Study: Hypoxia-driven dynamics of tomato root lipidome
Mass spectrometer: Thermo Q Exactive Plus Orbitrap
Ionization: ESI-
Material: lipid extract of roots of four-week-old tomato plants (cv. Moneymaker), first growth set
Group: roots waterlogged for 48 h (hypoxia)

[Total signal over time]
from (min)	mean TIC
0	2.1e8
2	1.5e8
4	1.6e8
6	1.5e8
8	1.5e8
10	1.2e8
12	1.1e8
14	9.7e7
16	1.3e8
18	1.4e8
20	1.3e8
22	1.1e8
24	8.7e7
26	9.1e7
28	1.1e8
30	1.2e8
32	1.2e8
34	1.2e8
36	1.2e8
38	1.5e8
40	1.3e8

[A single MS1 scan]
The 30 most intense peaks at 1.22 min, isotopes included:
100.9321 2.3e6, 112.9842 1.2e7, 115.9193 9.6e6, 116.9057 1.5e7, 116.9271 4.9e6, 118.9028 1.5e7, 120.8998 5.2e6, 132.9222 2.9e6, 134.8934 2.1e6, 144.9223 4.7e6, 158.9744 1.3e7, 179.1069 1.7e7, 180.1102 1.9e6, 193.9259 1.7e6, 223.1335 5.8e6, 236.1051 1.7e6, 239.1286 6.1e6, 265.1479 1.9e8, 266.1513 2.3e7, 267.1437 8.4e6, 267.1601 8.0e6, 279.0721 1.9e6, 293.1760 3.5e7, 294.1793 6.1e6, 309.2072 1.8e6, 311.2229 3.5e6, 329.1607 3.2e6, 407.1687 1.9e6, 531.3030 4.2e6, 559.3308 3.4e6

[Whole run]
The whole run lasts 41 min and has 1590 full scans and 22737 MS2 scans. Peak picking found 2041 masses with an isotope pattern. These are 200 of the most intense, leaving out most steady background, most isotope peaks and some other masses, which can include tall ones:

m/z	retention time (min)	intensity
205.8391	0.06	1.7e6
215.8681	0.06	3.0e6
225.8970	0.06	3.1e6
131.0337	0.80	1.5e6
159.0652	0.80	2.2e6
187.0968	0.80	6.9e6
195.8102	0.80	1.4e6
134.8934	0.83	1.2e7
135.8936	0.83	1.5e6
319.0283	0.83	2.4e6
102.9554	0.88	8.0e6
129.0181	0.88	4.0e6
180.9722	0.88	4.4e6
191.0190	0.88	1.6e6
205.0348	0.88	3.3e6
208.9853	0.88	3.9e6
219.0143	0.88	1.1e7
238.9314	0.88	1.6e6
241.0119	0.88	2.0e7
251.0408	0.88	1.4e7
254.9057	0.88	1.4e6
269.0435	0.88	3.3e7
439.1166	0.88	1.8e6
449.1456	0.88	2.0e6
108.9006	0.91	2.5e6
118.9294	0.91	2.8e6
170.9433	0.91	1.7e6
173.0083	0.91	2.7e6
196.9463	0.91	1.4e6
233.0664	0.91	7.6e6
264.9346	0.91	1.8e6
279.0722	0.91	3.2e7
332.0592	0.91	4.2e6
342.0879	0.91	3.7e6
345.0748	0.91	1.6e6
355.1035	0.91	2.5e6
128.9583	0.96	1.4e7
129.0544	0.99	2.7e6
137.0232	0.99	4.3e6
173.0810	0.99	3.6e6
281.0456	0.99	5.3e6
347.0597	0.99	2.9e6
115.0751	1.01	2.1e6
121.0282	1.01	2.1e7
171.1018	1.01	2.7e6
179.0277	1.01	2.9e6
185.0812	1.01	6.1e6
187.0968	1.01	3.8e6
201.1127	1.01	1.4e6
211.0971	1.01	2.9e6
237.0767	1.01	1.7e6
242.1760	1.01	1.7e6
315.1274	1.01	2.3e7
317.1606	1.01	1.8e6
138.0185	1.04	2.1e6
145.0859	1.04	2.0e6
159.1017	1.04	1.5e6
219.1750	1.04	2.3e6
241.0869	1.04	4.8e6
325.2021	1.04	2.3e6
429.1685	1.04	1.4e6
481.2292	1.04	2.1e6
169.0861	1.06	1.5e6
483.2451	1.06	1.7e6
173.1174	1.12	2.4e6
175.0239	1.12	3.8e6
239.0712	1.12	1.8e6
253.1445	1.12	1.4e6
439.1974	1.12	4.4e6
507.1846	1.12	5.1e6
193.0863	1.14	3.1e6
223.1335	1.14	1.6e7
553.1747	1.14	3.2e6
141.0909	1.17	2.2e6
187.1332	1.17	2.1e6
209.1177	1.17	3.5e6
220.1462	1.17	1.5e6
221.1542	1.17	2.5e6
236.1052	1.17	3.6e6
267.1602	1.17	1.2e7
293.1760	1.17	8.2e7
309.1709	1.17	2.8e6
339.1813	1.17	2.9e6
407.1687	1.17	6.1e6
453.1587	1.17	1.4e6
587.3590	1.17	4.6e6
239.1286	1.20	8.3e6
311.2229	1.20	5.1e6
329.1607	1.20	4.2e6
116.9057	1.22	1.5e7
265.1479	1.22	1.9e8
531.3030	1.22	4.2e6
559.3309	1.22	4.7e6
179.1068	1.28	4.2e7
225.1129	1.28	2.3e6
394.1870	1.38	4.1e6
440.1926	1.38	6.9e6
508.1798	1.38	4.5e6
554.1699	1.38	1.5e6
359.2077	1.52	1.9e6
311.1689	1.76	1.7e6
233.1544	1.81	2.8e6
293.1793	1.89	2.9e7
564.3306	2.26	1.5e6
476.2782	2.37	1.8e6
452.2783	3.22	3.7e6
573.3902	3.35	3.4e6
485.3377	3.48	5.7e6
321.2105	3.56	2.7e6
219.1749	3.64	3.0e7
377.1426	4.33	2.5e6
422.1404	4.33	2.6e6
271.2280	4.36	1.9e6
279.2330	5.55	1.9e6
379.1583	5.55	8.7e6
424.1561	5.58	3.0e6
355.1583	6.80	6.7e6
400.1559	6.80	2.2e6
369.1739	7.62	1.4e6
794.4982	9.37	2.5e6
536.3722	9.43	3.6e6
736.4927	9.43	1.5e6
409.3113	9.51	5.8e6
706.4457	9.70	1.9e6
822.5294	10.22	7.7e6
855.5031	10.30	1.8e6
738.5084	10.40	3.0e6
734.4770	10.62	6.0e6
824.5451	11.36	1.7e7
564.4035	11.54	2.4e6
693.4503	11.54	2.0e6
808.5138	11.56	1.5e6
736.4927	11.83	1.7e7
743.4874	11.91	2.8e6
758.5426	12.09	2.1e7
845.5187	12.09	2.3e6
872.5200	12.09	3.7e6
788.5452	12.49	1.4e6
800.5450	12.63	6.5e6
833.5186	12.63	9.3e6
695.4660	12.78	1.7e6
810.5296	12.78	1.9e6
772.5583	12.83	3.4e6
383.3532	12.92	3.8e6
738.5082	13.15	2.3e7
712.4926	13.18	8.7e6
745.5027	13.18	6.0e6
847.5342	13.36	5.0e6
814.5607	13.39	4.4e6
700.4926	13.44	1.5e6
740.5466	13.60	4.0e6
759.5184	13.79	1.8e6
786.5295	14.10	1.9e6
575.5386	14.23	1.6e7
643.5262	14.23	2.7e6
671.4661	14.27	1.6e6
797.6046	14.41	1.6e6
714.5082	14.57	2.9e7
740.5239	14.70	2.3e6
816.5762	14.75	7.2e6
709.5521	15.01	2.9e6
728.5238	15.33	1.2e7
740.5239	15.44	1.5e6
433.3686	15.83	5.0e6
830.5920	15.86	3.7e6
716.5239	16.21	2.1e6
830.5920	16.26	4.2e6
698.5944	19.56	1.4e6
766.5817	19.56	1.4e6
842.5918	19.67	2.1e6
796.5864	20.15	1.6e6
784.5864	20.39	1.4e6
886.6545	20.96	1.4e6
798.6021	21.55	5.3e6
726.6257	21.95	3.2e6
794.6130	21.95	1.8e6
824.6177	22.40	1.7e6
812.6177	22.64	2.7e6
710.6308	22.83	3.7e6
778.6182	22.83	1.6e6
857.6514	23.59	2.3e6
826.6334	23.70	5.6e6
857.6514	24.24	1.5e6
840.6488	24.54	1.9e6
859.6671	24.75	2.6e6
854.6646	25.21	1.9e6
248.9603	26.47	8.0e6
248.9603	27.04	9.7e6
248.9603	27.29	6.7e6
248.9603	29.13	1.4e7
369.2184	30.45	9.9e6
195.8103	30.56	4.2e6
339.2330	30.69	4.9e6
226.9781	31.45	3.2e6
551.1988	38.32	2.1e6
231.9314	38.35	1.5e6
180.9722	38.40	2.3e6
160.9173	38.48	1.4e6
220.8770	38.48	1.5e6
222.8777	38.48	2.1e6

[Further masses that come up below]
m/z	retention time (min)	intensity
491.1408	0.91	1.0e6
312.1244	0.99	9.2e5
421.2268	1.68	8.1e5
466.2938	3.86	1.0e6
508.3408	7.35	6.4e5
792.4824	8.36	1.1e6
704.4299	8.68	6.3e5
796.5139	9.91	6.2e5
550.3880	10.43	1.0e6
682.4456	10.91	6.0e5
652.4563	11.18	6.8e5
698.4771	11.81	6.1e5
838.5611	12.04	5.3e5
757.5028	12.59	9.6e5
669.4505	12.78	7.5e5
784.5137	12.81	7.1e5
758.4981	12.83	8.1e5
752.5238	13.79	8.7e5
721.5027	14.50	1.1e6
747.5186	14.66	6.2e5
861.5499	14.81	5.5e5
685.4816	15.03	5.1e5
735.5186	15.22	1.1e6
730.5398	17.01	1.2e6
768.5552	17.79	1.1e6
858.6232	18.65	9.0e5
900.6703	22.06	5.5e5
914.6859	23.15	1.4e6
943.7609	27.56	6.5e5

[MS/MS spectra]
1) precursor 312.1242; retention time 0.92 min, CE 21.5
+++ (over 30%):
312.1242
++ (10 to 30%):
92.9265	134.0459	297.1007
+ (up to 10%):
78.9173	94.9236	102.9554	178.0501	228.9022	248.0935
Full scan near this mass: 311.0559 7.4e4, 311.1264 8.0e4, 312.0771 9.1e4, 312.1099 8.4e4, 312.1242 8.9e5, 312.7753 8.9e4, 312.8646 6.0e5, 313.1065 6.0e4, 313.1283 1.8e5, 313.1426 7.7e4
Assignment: Likely feruloyltyramine, COc1cc(C=CC(=O)NCCc2ccc(O)cc2)ccc1O or a close isomer (C18H19NO4, [M-H]-).
Chance of each structure for C18H19NO4 [M-H]-: feruloyltyramine, COc1cc(C=CC(=O)NCCc2ccc(O)cc2)ccc1O, p=0.48; COc1ccc(C=CC(=O)NCCc2ccc(O)cc2)cc1O, p=0.05; N-Caffeoyl O-methyltyramine, COc1ccc(CCNC(=O)C=Cc2ccc(O)c(O)c2)cc1, p=0.04; none of these, p=0.43
Fragment ions: 312.1242 C18H18NO4- (precursor); 297.1007 C17H15NO4-•; 248.0935 C13H14NO4-; 178.0501 C9H8NO3-; 134.0459 C4H8NO4-

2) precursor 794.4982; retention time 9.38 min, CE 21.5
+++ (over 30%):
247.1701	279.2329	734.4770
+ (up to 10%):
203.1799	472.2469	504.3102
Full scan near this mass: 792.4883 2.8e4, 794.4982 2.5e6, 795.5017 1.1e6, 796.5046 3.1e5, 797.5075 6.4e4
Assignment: phosphatidylcholine; PC 16:4_18:2; C42H72NO8P; [M+HCOO]-. Double-bond positions are not determined.
Fragment ions: 734.4770 C41H69NO8P-; 472.2469 C23H39NO7P-; 279.2329 C18H31O2-; 247.1701 C16H23O2-

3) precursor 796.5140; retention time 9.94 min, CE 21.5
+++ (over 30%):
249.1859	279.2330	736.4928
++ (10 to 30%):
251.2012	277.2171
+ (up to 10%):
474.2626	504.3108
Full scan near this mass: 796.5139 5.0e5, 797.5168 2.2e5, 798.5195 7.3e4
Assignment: phosphatidylcholine; PC 16:3_18:2; C42H74NO8P; [M+HCOO]-. Chain lengths come from the fragments; sn-positions and double-bond positions are open.
Fragment ions: 736.4928 C41H71NO8P-; 279.2330 C18H31O2-; 277.2171 C18H29O2-; 251.2012 C16H27O2-; 249.1859 C16H25O2-

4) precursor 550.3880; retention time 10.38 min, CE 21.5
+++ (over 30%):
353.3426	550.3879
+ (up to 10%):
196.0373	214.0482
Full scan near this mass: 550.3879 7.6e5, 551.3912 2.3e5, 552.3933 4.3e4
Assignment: Tentatively the lipid LPE 23:0 (C28H58NO7P, [M-H]-).
Fragment ions: 550.3879 C28H57NO7P- (precursor); 353.3426 C23H45O2-; 196.0373 C5H11NO5P-

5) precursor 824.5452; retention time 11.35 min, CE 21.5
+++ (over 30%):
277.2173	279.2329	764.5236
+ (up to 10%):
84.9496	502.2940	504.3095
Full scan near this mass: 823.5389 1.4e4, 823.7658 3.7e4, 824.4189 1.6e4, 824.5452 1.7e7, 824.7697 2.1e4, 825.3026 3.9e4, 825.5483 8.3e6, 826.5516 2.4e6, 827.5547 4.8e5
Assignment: Lipid: PC 18:2_18:3 (C44H78NO8P, [M+HCOO]-).
Fragment ions: 764.5236 C43H75NO8P-; 504.3095 C25H47NO7P-; 502.2940 C25H45NO7P-; 279.2329 C18H31O2-; 277.2173 C18H29O2-

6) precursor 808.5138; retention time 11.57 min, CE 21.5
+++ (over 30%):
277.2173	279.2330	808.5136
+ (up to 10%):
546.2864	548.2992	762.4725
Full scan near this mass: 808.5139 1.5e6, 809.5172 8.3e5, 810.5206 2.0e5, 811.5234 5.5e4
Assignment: Probably PS 38:5, C44H76NO10P, as [M-H]-.
Fragment ions: 808.5136 C44H75NO10P- (precursor); 762.4725 C42H69NO9P-; 279.2330 C18H31O2-; 277.2173 C18H29O2-

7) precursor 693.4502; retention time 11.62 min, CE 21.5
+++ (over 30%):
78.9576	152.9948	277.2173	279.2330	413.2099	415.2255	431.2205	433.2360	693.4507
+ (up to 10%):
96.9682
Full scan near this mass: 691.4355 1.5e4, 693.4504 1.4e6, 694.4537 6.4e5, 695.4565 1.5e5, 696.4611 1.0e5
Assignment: PA 18:2_18:3, C39H67O8P, [M-H]-; phosphatidic acid by its class-specific fragments.
Fragment ions: 693.4507 C39H66O8P- (precursor); 433.2360 C21H38O7P-; 431.2205 C21H36O7P-; 415.2255 C21H36O6P-; 413.2099 C21H34O6P-; 279.2330 C18H31O2-; 277.2173 C18H29O2-; 152.9948 C3H6O5P-

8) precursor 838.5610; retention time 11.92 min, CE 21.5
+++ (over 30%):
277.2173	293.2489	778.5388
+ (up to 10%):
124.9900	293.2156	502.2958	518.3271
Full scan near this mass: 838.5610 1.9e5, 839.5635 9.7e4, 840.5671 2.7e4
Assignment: phosphatidylcholine; PC 18:3_19:2; C45H80NO8P; [M+HCOO]-. Double-bond positions are not determined.
Fragment ions: 778.5388 C44H77NO8P-; 293.2489 C19H33O2-; 277.2173 C18H29O2-

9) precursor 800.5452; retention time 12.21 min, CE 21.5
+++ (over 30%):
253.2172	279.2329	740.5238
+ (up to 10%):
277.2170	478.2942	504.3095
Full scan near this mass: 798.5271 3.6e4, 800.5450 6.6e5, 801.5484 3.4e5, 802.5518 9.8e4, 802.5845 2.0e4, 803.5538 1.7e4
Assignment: The fragments point to phosphatidylcholine: PC 16:1_18:2, C42H78NO8P, [M+HCOO]-.
Fragment ions: 740.5238 C41H75NO8P-; 279.2329 C18H31O2-; 277.2170 C18H29O2-; 253.2172 C16H29O2-

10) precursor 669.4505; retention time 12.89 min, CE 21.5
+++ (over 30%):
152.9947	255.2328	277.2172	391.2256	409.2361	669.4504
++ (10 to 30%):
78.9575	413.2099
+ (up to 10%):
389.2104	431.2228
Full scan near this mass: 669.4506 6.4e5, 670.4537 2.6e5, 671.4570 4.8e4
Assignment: PA 16:0_18:3, C37H67O8P, [M-H]-; phosphatidic acid by its class-specific fragments. Double-bond positions are not determined.
Fragment ions: 669.4504 C37H66O8P- (precursor); 413.2099 C21H34O6P-; 409.2361 C19H38O7P-; 391.2256 C19H36O6P-; 277.2172 C18H29O2-; 255.2328 C16H31O2-

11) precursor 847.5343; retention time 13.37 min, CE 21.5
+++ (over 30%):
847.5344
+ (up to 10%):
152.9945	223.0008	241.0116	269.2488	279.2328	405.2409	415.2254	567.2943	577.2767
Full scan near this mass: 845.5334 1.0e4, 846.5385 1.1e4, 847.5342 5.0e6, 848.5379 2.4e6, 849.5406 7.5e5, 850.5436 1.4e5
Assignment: The fragments point to phosphatidylinositol: PI 17:0_18:2, C44H81O13P, [M-H]-.
Fragment ions: 847.5344 C44H80O13P- (precursor); 577.2767 C27H46O11P-; 567.2943 C26H48O11P-; 415.2254 C21H36O6P-; 405.2409 C20H38O6P-; 279.2328 C18H31O2-; 269.2488 C17H33O2-; 241.0116 C6H10O8P-; 223.0008 C6H8O7P-

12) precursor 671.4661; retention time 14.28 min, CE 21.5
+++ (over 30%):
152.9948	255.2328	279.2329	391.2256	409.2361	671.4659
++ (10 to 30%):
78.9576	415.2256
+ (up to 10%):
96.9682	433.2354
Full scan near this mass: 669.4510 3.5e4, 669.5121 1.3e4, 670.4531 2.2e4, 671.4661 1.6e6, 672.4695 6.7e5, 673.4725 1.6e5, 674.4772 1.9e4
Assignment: phosphatidic acid; PA 16:0_18:2; C37H69O8P; [M-H]-. Double-bond positions are not determined.
Fragment ions: 671.4659 C37H68O8P- (precursor); 433.2354 C21H38O7P-; 415.2256 C21H36O6P-; 409.2361 C19H38O7P-; 391.2256 C19H36O6P-; 279.2329 C18H31O2-; 255.2328 C16H31O2-

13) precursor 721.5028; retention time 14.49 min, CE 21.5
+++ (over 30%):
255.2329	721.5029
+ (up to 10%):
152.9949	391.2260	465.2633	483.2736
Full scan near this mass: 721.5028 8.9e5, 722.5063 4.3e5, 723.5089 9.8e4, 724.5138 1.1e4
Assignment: Fragments are those of a phosphatidylglycerol (or its isomer BMP). Mass fits PG 16:0_16:0, C38H75O10P, as [M-H]-.
Fragment ions: 721.5029 C38H74O10P- (precursor); 483.2736 C22H44O9P-; 465.2633 C22H42O8P-; 391.2260 C19H36O6P-; 255.2329 C16H31O2-; 152.9949 C3H6O5P-

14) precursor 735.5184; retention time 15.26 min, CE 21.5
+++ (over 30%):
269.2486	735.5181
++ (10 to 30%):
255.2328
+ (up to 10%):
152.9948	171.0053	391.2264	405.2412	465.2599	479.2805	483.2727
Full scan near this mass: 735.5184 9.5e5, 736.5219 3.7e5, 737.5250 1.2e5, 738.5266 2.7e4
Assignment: phosphatidylglycerol (or its isomer BMP); PG 16:0_17:0; C39H77O10P; [M-H]-.
Fragment ions: 735.5181 C39H76O10P- (precursor); 483.2727 C22H44O9P-; 405.2412 C20H38O6P-; 391.2264 C19H36O6P-; 269.2486 C17H33O2-; 255.2328 C16H31O2-; 152.9948 C3H6O5P-

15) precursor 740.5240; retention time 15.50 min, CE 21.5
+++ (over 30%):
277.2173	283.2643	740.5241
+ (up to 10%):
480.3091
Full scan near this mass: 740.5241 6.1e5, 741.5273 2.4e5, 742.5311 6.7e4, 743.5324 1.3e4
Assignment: phosphatidylethanolamine; PE 18:0_18:3; C41H76NO8P; [M-H]-. Chain lengths come from the fragments; sn-positions and double-bond positions are open.
Fragment ions: 740.5241 C41H75NO8P- (precursor); 480.3091 C23H47NO7P-; 283.2643 C18H35O2-; 277.2173 C18H29O2-

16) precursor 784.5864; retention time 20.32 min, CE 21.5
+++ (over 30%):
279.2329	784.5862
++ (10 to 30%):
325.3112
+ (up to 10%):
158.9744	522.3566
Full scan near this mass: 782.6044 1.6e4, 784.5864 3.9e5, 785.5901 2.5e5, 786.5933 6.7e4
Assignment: Level 3: PE 18:2_21:0 | C44H84NO8P | [M-H]-.
Fragment ions: 784.5862 C44H83NO8P- (precursor); 522.3566 C26H53NO7P-; 325.3112 C21H41O2-; 279.2329 C18H31O2-

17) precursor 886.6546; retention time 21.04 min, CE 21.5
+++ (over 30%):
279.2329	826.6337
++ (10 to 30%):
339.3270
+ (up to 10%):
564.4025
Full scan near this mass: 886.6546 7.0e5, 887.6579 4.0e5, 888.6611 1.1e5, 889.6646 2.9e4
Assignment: [M+HCOO]- of PC 18:2_22:0, C48H92NO8P (rule-based lipid annotation).
Fragment ions: 826.6337 C47H89NO8P-; 564.4025 C29H59NO7P-; 339.3270 C22H43O2-; 279.2329 C18H31O2-

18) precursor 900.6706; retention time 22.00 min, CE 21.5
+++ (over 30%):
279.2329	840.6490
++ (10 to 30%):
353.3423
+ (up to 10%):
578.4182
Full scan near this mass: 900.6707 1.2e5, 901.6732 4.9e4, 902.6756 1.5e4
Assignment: phosphatidylcholine; PC 18:2_23:0; C49H94NO8P; [M+HCOO]-.
Fragment ions: 840.6490 C48H91NO8P-; 578.4182 C30H61NO7P-; 353.3423 C23H45O2-; 279.2329 C18H31O2-

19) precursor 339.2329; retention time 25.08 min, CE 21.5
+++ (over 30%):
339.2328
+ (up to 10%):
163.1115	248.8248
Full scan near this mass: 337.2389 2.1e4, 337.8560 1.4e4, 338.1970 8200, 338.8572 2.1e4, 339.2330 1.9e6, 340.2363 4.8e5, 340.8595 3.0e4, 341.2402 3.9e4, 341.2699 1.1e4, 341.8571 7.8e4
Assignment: [M-H]- of C23H32O2, probably 2,2`-Methylenebis(6-tert-butyl-p-cresol), Cc1cc(Cc2cc(C)cc(C(C)(C)C)c2O)c(O)c(C(C)(C)C)c1.

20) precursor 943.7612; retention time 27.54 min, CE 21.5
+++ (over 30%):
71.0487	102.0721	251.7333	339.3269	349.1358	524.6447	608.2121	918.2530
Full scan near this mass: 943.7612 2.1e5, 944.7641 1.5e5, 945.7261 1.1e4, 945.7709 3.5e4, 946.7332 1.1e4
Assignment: [M+HCOO]- of C57H102O7; a weak lead is CCCCCCCCCCCCCCCCCCCCCC(=O)OCC1OC(OC2CCC3(C)C(=CCC4C3CCC3(C)C(C(C)CCC(CC)C(C)C)CCC43)C2)C(O)C(O)C1O or something close to it. Much of the strong signal is not assigned to this ion.

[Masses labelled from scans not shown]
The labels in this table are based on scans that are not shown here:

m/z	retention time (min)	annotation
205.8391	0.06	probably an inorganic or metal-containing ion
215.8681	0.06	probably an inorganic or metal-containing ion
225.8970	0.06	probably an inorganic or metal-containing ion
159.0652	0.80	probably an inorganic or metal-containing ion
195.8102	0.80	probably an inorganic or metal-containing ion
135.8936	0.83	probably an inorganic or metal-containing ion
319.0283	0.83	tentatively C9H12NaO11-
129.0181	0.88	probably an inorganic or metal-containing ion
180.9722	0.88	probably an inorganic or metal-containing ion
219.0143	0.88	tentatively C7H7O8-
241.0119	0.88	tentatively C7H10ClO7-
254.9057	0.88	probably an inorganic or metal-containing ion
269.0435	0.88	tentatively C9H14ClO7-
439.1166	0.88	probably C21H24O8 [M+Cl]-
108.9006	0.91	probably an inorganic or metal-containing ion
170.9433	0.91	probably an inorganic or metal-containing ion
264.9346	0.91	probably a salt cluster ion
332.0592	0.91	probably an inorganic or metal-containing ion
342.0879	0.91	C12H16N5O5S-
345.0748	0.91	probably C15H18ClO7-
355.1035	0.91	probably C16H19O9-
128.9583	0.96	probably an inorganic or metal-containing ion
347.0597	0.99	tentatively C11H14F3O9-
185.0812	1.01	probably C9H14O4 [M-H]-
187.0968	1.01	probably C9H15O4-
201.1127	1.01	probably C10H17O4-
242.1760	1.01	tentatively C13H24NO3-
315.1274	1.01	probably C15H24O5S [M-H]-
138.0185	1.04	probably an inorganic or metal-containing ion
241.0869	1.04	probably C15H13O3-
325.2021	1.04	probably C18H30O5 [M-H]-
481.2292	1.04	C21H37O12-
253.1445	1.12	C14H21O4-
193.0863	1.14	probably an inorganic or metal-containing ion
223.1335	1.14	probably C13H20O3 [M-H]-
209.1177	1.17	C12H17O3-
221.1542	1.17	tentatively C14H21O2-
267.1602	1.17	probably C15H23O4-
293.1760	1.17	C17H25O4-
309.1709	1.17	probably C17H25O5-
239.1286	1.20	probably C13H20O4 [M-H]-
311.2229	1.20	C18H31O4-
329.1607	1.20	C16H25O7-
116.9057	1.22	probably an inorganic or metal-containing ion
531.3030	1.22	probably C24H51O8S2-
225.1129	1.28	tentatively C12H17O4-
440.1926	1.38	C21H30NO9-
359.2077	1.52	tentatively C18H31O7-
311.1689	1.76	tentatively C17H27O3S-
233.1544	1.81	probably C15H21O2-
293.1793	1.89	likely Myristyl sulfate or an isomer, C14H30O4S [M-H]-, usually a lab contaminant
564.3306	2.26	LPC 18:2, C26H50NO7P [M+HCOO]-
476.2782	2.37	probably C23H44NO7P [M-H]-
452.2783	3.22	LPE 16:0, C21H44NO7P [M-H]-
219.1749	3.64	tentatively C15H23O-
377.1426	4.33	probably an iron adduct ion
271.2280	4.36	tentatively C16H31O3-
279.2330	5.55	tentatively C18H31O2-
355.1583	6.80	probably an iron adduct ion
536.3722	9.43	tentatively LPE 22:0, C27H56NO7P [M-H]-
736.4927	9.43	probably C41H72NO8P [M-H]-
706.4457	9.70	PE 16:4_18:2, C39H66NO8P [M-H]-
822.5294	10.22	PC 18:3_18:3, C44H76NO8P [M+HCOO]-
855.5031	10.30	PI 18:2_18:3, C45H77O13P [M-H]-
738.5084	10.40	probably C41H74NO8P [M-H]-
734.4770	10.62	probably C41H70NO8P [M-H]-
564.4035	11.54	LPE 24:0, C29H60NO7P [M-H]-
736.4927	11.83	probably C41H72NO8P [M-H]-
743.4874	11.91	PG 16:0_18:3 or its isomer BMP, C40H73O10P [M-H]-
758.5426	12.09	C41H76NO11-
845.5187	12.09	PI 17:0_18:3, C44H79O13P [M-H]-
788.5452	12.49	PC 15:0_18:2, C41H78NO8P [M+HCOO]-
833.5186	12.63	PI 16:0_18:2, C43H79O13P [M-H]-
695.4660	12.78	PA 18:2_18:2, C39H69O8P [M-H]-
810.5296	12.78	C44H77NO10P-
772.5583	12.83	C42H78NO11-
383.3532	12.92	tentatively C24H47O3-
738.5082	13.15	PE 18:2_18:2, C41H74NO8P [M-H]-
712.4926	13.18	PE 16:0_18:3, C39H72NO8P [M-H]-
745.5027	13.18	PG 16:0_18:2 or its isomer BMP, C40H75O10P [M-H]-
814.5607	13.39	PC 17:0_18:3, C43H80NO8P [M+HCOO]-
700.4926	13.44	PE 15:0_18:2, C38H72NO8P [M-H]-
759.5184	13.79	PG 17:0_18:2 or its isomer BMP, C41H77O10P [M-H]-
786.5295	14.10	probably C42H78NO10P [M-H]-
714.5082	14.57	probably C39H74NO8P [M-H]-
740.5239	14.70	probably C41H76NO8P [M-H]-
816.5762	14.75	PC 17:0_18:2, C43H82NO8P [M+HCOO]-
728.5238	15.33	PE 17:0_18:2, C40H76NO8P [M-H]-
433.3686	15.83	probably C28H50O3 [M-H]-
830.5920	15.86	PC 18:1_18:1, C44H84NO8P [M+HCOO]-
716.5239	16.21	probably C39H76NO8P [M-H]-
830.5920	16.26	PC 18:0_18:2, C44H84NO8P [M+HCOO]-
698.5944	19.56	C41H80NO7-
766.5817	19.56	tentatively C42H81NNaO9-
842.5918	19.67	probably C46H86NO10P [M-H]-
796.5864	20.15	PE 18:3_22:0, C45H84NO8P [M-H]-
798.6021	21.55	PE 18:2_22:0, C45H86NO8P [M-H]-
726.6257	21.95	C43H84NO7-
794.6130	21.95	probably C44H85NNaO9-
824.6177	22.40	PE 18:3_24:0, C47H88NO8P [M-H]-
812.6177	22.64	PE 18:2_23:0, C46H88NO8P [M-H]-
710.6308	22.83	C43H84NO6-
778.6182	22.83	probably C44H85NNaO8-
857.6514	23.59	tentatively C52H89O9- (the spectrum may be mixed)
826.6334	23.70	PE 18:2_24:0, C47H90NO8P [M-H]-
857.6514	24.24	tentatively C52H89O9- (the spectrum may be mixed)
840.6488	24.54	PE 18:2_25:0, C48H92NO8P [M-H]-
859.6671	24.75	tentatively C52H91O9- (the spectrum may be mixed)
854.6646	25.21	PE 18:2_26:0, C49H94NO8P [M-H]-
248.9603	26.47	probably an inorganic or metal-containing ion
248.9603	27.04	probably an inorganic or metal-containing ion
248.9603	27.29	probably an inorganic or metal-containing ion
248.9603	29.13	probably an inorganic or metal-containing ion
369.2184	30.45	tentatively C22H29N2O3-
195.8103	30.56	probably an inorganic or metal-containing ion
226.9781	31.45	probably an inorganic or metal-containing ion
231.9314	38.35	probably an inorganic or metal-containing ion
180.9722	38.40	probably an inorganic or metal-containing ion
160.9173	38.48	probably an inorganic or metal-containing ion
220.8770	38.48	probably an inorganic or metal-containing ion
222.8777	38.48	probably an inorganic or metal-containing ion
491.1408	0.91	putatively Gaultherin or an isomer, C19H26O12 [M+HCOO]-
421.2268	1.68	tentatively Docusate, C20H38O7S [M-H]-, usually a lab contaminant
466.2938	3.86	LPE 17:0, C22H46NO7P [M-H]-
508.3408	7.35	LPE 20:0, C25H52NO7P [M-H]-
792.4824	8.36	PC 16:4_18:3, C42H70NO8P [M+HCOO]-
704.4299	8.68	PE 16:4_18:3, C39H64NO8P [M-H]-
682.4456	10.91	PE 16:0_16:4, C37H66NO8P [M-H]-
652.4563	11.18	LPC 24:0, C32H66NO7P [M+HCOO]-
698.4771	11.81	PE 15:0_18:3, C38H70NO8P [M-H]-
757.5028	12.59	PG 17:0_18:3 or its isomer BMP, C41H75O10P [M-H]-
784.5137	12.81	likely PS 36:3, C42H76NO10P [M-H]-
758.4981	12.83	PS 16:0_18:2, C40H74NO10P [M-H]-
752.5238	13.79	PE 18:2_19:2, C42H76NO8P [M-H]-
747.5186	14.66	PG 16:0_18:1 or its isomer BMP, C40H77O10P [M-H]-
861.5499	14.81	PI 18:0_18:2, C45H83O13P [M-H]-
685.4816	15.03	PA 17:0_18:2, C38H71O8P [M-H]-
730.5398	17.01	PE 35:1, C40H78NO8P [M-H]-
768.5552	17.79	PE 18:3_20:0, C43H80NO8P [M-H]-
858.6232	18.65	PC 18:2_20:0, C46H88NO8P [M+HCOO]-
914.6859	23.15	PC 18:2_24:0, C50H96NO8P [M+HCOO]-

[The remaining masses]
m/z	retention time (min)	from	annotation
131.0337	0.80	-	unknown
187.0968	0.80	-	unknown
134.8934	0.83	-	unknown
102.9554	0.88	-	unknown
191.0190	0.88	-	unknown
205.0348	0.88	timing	probably [M-H]- of the molecule that gives 241.0119 (tentatively C7H10O7)
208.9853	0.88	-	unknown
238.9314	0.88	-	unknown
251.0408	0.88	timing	probably [M+HCOO]- of the molecule that gives 241.0119 (tentatively C7H10O7)
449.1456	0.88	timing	probably [M+HCOO]- of the molecule that gives 439.1166 (C21H24O8)
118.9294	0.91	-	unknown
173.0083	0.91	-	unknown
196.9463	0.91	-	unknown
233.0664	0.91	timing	probably [M-H]- of the molecule that gives 269.0435 (tentatively C9H14O7)
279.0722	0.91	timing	probably [M+HCOO]- of the molecule that gives 269.0435 (tentatively C9H14O7)
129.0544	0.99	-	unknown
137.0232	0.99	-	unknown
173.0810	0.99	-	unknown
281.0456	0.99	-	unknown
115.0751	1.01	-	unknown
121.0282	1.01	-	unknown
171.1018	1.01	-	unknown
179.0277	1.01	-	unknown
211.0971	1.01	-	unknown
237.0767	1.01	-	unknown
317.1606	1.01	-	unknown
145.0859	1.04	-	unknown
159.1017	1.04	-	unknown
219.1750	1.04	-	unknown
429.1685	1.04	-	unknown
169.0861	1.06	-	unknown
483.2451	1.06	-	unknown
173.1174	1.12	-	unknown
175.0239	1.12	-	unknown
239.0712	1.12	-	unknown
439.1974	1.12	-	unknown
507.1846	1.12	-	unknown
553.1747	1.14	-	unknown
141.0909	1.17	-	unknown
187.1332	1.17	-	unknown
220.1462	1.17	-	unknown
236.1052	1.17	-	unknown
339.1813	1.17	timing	probably [M+HCOO]- of the molecule that gives 293.1760 (C17H26O4)
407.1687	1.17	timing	probably [M+CF3COO]- of the molecule that gives 293.1760 (C17H26O4)
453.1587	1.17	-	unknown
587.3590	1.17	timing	probably [2M-H]- of the molecule that gives 293.1760 (C17H26O4)
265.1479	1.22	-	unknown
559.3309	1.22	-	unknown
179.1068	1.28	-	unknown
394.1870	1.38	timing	probably [M-H]- of the molecule that gives 440.1926 (C20H29NO7)
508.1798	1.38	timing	probably [M+HCOO+HCOONa]- of the molecule that gives 440.1926 (C20H29NO7)
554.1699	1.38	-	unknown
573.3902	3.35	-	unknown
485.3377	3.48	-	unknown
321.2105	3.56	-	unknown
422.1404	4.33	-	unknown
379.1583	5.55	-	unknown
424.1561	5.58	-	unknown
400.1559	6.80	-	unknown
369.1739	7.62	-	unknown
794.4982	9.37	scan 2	PC 16:4_18:2, C42H72NO8P [M+HCOO]-
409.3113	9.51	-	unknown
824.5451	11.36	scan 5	PC 18:2_18:3, C44H78NO8P [M+HCOO]-
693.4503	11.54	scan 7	PA 18:2_18:3, C39H67O8P [M-H]-
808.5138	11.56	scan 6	likely PS 38:5, C44H76NO10P [M-H]-
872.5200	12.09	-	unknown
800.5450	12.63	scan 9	PC 16:1_18:2, C42H78NO8P [M+HCOO]-
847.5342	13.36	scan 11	PI 17:0_18:2, C44H81O13P [M-H]-
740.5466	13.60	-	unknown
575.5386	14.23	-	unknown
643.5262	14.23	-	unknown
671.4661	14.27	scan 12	PA 16:0_18:2, C37H69O8P [M-H]-
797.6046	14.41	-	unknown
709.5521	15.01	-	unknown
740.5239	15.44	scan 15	PE 18:0_18:3, C41H76NO8P [M-H]-
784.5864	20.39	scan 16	PE 18:2_21:0, C44H84NO8P [M-H]-
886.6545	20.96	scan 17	PC 18:2_22:0, C48H92NO8P [M+HCOO]-
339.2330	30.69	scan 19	likely 2,2`-Methylenebis(6-tert-butyl-p-cresol), C23H32O2 [M-H]-, usually a lab contaminant
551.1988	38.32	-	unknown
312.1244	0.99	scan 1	likely feruloyltyramine or an isomer, C18H19NO4 [M-H]-
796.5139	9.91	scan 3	PC 16:3_18:2, C42H74NO8P [M+HCOO]-
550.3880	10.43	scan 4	tentatively LPE 23:0, C28H58NO7P [M-H]-
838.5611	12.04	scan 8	PC 18:3_19:2, C45H80NO8P [M+HCOO]-
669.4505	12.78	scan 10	PA 16:0_18:3, C37H67O8P [M-H]-
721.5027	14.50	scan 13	PG 16:0_16:0 or its isomer BMP, C38H75O10P [M-H]-
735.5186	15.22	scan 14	PG 16:0_17:0 or its isomer BMP, C39H77O10P [M-H]-
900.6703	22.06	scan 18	PC 18:2_23:0, C49H94NO8P [M+HCOO]-
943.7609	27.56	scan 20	tentatively CCCCCCCCCCCCCCCCCCCCCC(=O)OCC1OC(OC2CCC3(C)C(=CCC4C3CCC3(C)C(C(C)CCC(CC)C(C)C)CCC43)C2)C(O)C(O)C1O or an isomer, C57H102O7 [M+HCOO]- (the spectrum may be mixed)

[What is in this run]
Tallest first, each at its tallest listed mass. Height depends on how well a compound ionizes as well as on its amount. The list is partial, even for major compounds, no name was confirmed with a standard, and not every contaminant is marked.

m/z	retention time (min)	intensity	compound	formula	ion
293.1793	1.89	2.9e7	likely Myristyl sulfate or an isomer, usually a lab contaminant	C14H30O4S	[M-H]-
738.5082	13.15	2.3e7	PE 18:2_18:2	C41H74NO8P	[M-H]-
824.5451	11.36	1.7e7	PC 18:2_18:3	C44H78NO8P	[M+HCOO]-
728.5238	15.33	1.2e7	PE 17:0_18:2	C40H76NO8P	[M-H]-
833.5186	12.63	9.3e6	PI 16:0_18:2	C43H79O13P	[M-H]-
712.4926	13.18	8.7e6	PE 16:0_18:3	C39H72NO8P	[M-H]-
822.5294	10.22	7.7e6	PC 18:3_18:3	C44H76NO8P	[M+HCOO]-
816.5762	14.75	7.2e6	PC 17:0_18:2	C43H82NO8P	[M+HCOO]-
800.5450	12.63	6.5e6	PC 16:1_18:2	C42H78NO8P	[M+HCOO]-
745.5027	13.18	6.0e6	PG 16:0_18:2 or its isomer BMP	C40H75O10P	[M-H]-
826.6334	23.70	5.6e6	PE 18:2_24:0	C47H90NO8P	[M-H]-
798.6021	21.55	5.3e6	PE 18:2_22:0	C45H86NO8P	[M-H]-
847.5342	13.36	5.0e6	PI 17:0_18:2	C44H81O13P	[M-H]-
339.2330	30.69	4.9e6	likely 2,2`-Methylenebis(6-tert-butyl-p-cresol), usually a lab contaminant	C23H32O2	[M-H]-
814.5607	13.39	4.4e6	PC 17:0_18:3	C43H80NO8P	[M+HCOO]-
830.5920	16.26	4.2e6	PC 18:0_18:2	C44H84NO8P	[M+HCOO]-
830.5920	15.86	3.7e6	PC 18:1_18:1	C44H84NO8P	[M+HCOO]-
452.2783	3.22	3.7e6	LPE 16:0	C21H44NO7P	[M-H]-
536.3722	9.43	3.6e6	tentatively LPE 22:0	C27H56NO7P	[M-H]-
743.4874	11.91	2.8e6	PG 16:0_18:3 or its isomer BMP	C40H73O10P	[M-H]-
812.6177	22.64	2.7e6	PE 18:2_23:0	C46H88NO8P	[M-H]-
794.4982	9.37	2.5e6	PC 16:4_18:2	C42H72NO8P	[M+HCOO]-
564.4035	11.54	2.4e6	LPE 24:0	C29H60NO7P	[M-H]-
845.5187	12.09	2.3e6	PI 17:0_18:3	C44H79O13P	[M-H]-
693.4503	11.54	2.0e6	PA 18:2_18:3	C39H67O8P	[M-H]-
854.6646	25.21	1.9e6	PE 18:2_26:0	C49H94NO8P	[M-H]-
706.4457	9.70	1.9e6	PE 16:4_18:2	C39H66NO8P	[M-H]-
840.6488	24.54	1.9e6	PE 18:2_25:0	C48H92NO8P	[M-H]-
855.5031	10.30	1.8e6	PI 18:2_18:3	C45H77O13P	[M-H]-
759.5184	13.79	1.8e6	PG 17:0_18:2 or its isomer BMP	C41H77O10P	[M-H]-
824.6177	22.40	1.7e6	PE 18:3_24:0	C47H88NO8P	[M-H]-
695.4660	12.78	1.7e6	PA 18:2_18:2	C39H69O8P	[M-H]-
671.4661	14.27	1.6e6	PA 16:0_18:2	C37H69O8P	[M-H]-
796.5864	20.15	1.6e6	PE 18:3_22:0	C45H84NO8P	[M-H]-
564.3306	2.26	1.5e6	LPC 18:2	C26H50NO7P	[M+HCOO]-
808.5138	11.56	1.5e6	likely PS 38:5	C44H76NO10P	[M-H]-
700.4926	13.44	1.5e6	PE 15:0_18:2	C38H72NO8P	[M-H]-
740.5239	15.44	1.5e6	PE 18:0_18:3	C41H76NO8P	[M-H]-
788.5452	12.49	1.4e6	PC 15:0_18:2	C41H78NO8P	[M+HCOO]-
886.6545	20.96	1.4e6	PC 18:2_22:0	C48H92NO8P	[M+HCOO]-
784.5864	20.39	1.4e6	PE 18:2_21:0	C44H84NO8P	[M-H]-
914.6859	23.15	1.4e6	PC 18:2_24:0	C50H96NO8P	[M+HCOO]-
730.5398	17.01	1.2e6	PE 35:1	C40H78NO8P	[M-H]-
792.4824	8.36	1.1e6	PC 16:4_18:3	C42H70NO8P	[M+HCOO]-
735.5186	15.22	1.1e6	PG 16:0_17:0 or its isomer BMP	C39H77O10P	[M-H]-
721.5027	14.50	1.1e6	PG 16:0_16:0 or its isomer BMP	C38H75O10P	[M-H]-
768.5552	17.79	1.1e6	PE 18:3_20:0	C43H80NO8P	[M-H]-
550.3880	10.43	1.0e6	tentatively LPE 23:0	C28H58NO7P	[M-H]-
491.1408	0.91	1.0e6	putatively Gaultherin or an isomer	C19H26O12	[M+HCOO]-
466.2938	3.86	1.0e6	LPE 17:0	C22H46NO7P	[M-H]-
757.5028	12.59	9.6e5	PG 17:0_18:3 or its isomer BMP	C41H75O10P	[M-H]-
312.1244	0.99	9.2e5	likely feruloyltyramine or an isomer	C18H19NO4	[M-H]-
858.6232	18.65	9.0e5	PC 18:2_20:0	C46H88NO8P	[M+HCOO]-
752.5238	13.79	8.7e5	PE 18:2_19:2	C42H76NO8P	[M-H]-
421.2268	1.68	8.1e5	tentatively Docusate, usually a lab contaminant	C20H38O7S	[M-H]-
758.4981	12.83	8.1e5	PS 16:0_18:2	C40H74NO10P	[M-H]-
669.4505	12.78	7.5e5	PA 16:0_18:3	C37H67O8P	[M-H]-
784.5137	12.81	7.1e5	likely PS 36:3	C42H76NO10P	[M-H]-
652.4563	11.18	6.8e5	LPC 24:0	C32H66NO7P	[M+HCOO]-
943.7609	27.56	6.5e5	tentatively CCCCCCCCCCCCCCCCCCCCCC(=O)OCC1OC(OC2CCC3(C)C(=CCC4C3CCC3(C)C(C(C)CCC(CC)C(C)C)CCC43)C2)C(O)C(O)C1O or an isomer (the spectrum may be mixed)	C57H102O7	[M+HCOO]-
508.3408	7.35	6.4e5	LPE 20:0	C25H52NO7P	[M-H]-
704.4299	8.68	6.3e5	PE 16:4_18:3	C39H64NO8P	[M-H]-
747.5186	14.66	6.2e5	PG 16:0_18:1 or its isomer BMP	C40H77O10P	[M-H]-
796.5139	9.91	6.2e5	PC 16:3_18:2	C42H74NO8P	[M+HCOO]-
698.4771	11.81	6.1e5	PE 15:0_18:3	C38H70NO8P	[M-H]-
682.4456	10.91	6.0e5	PE 16:0_16:4	C37H66NO8P	[M-H]-
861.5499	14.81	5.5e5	PI 18:0_18:2	C45H83O13P	[M-H]-
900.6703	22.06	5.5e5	PC 18:2_23:0	C49H94NO8P	[M+HCOO]-
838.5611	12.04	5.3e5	PC 18:3_19:2	C45H80NO8P	[M+HCOO]-
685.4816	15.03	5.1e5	PA 17:0_18:2	C38H71O8P	[M-H]-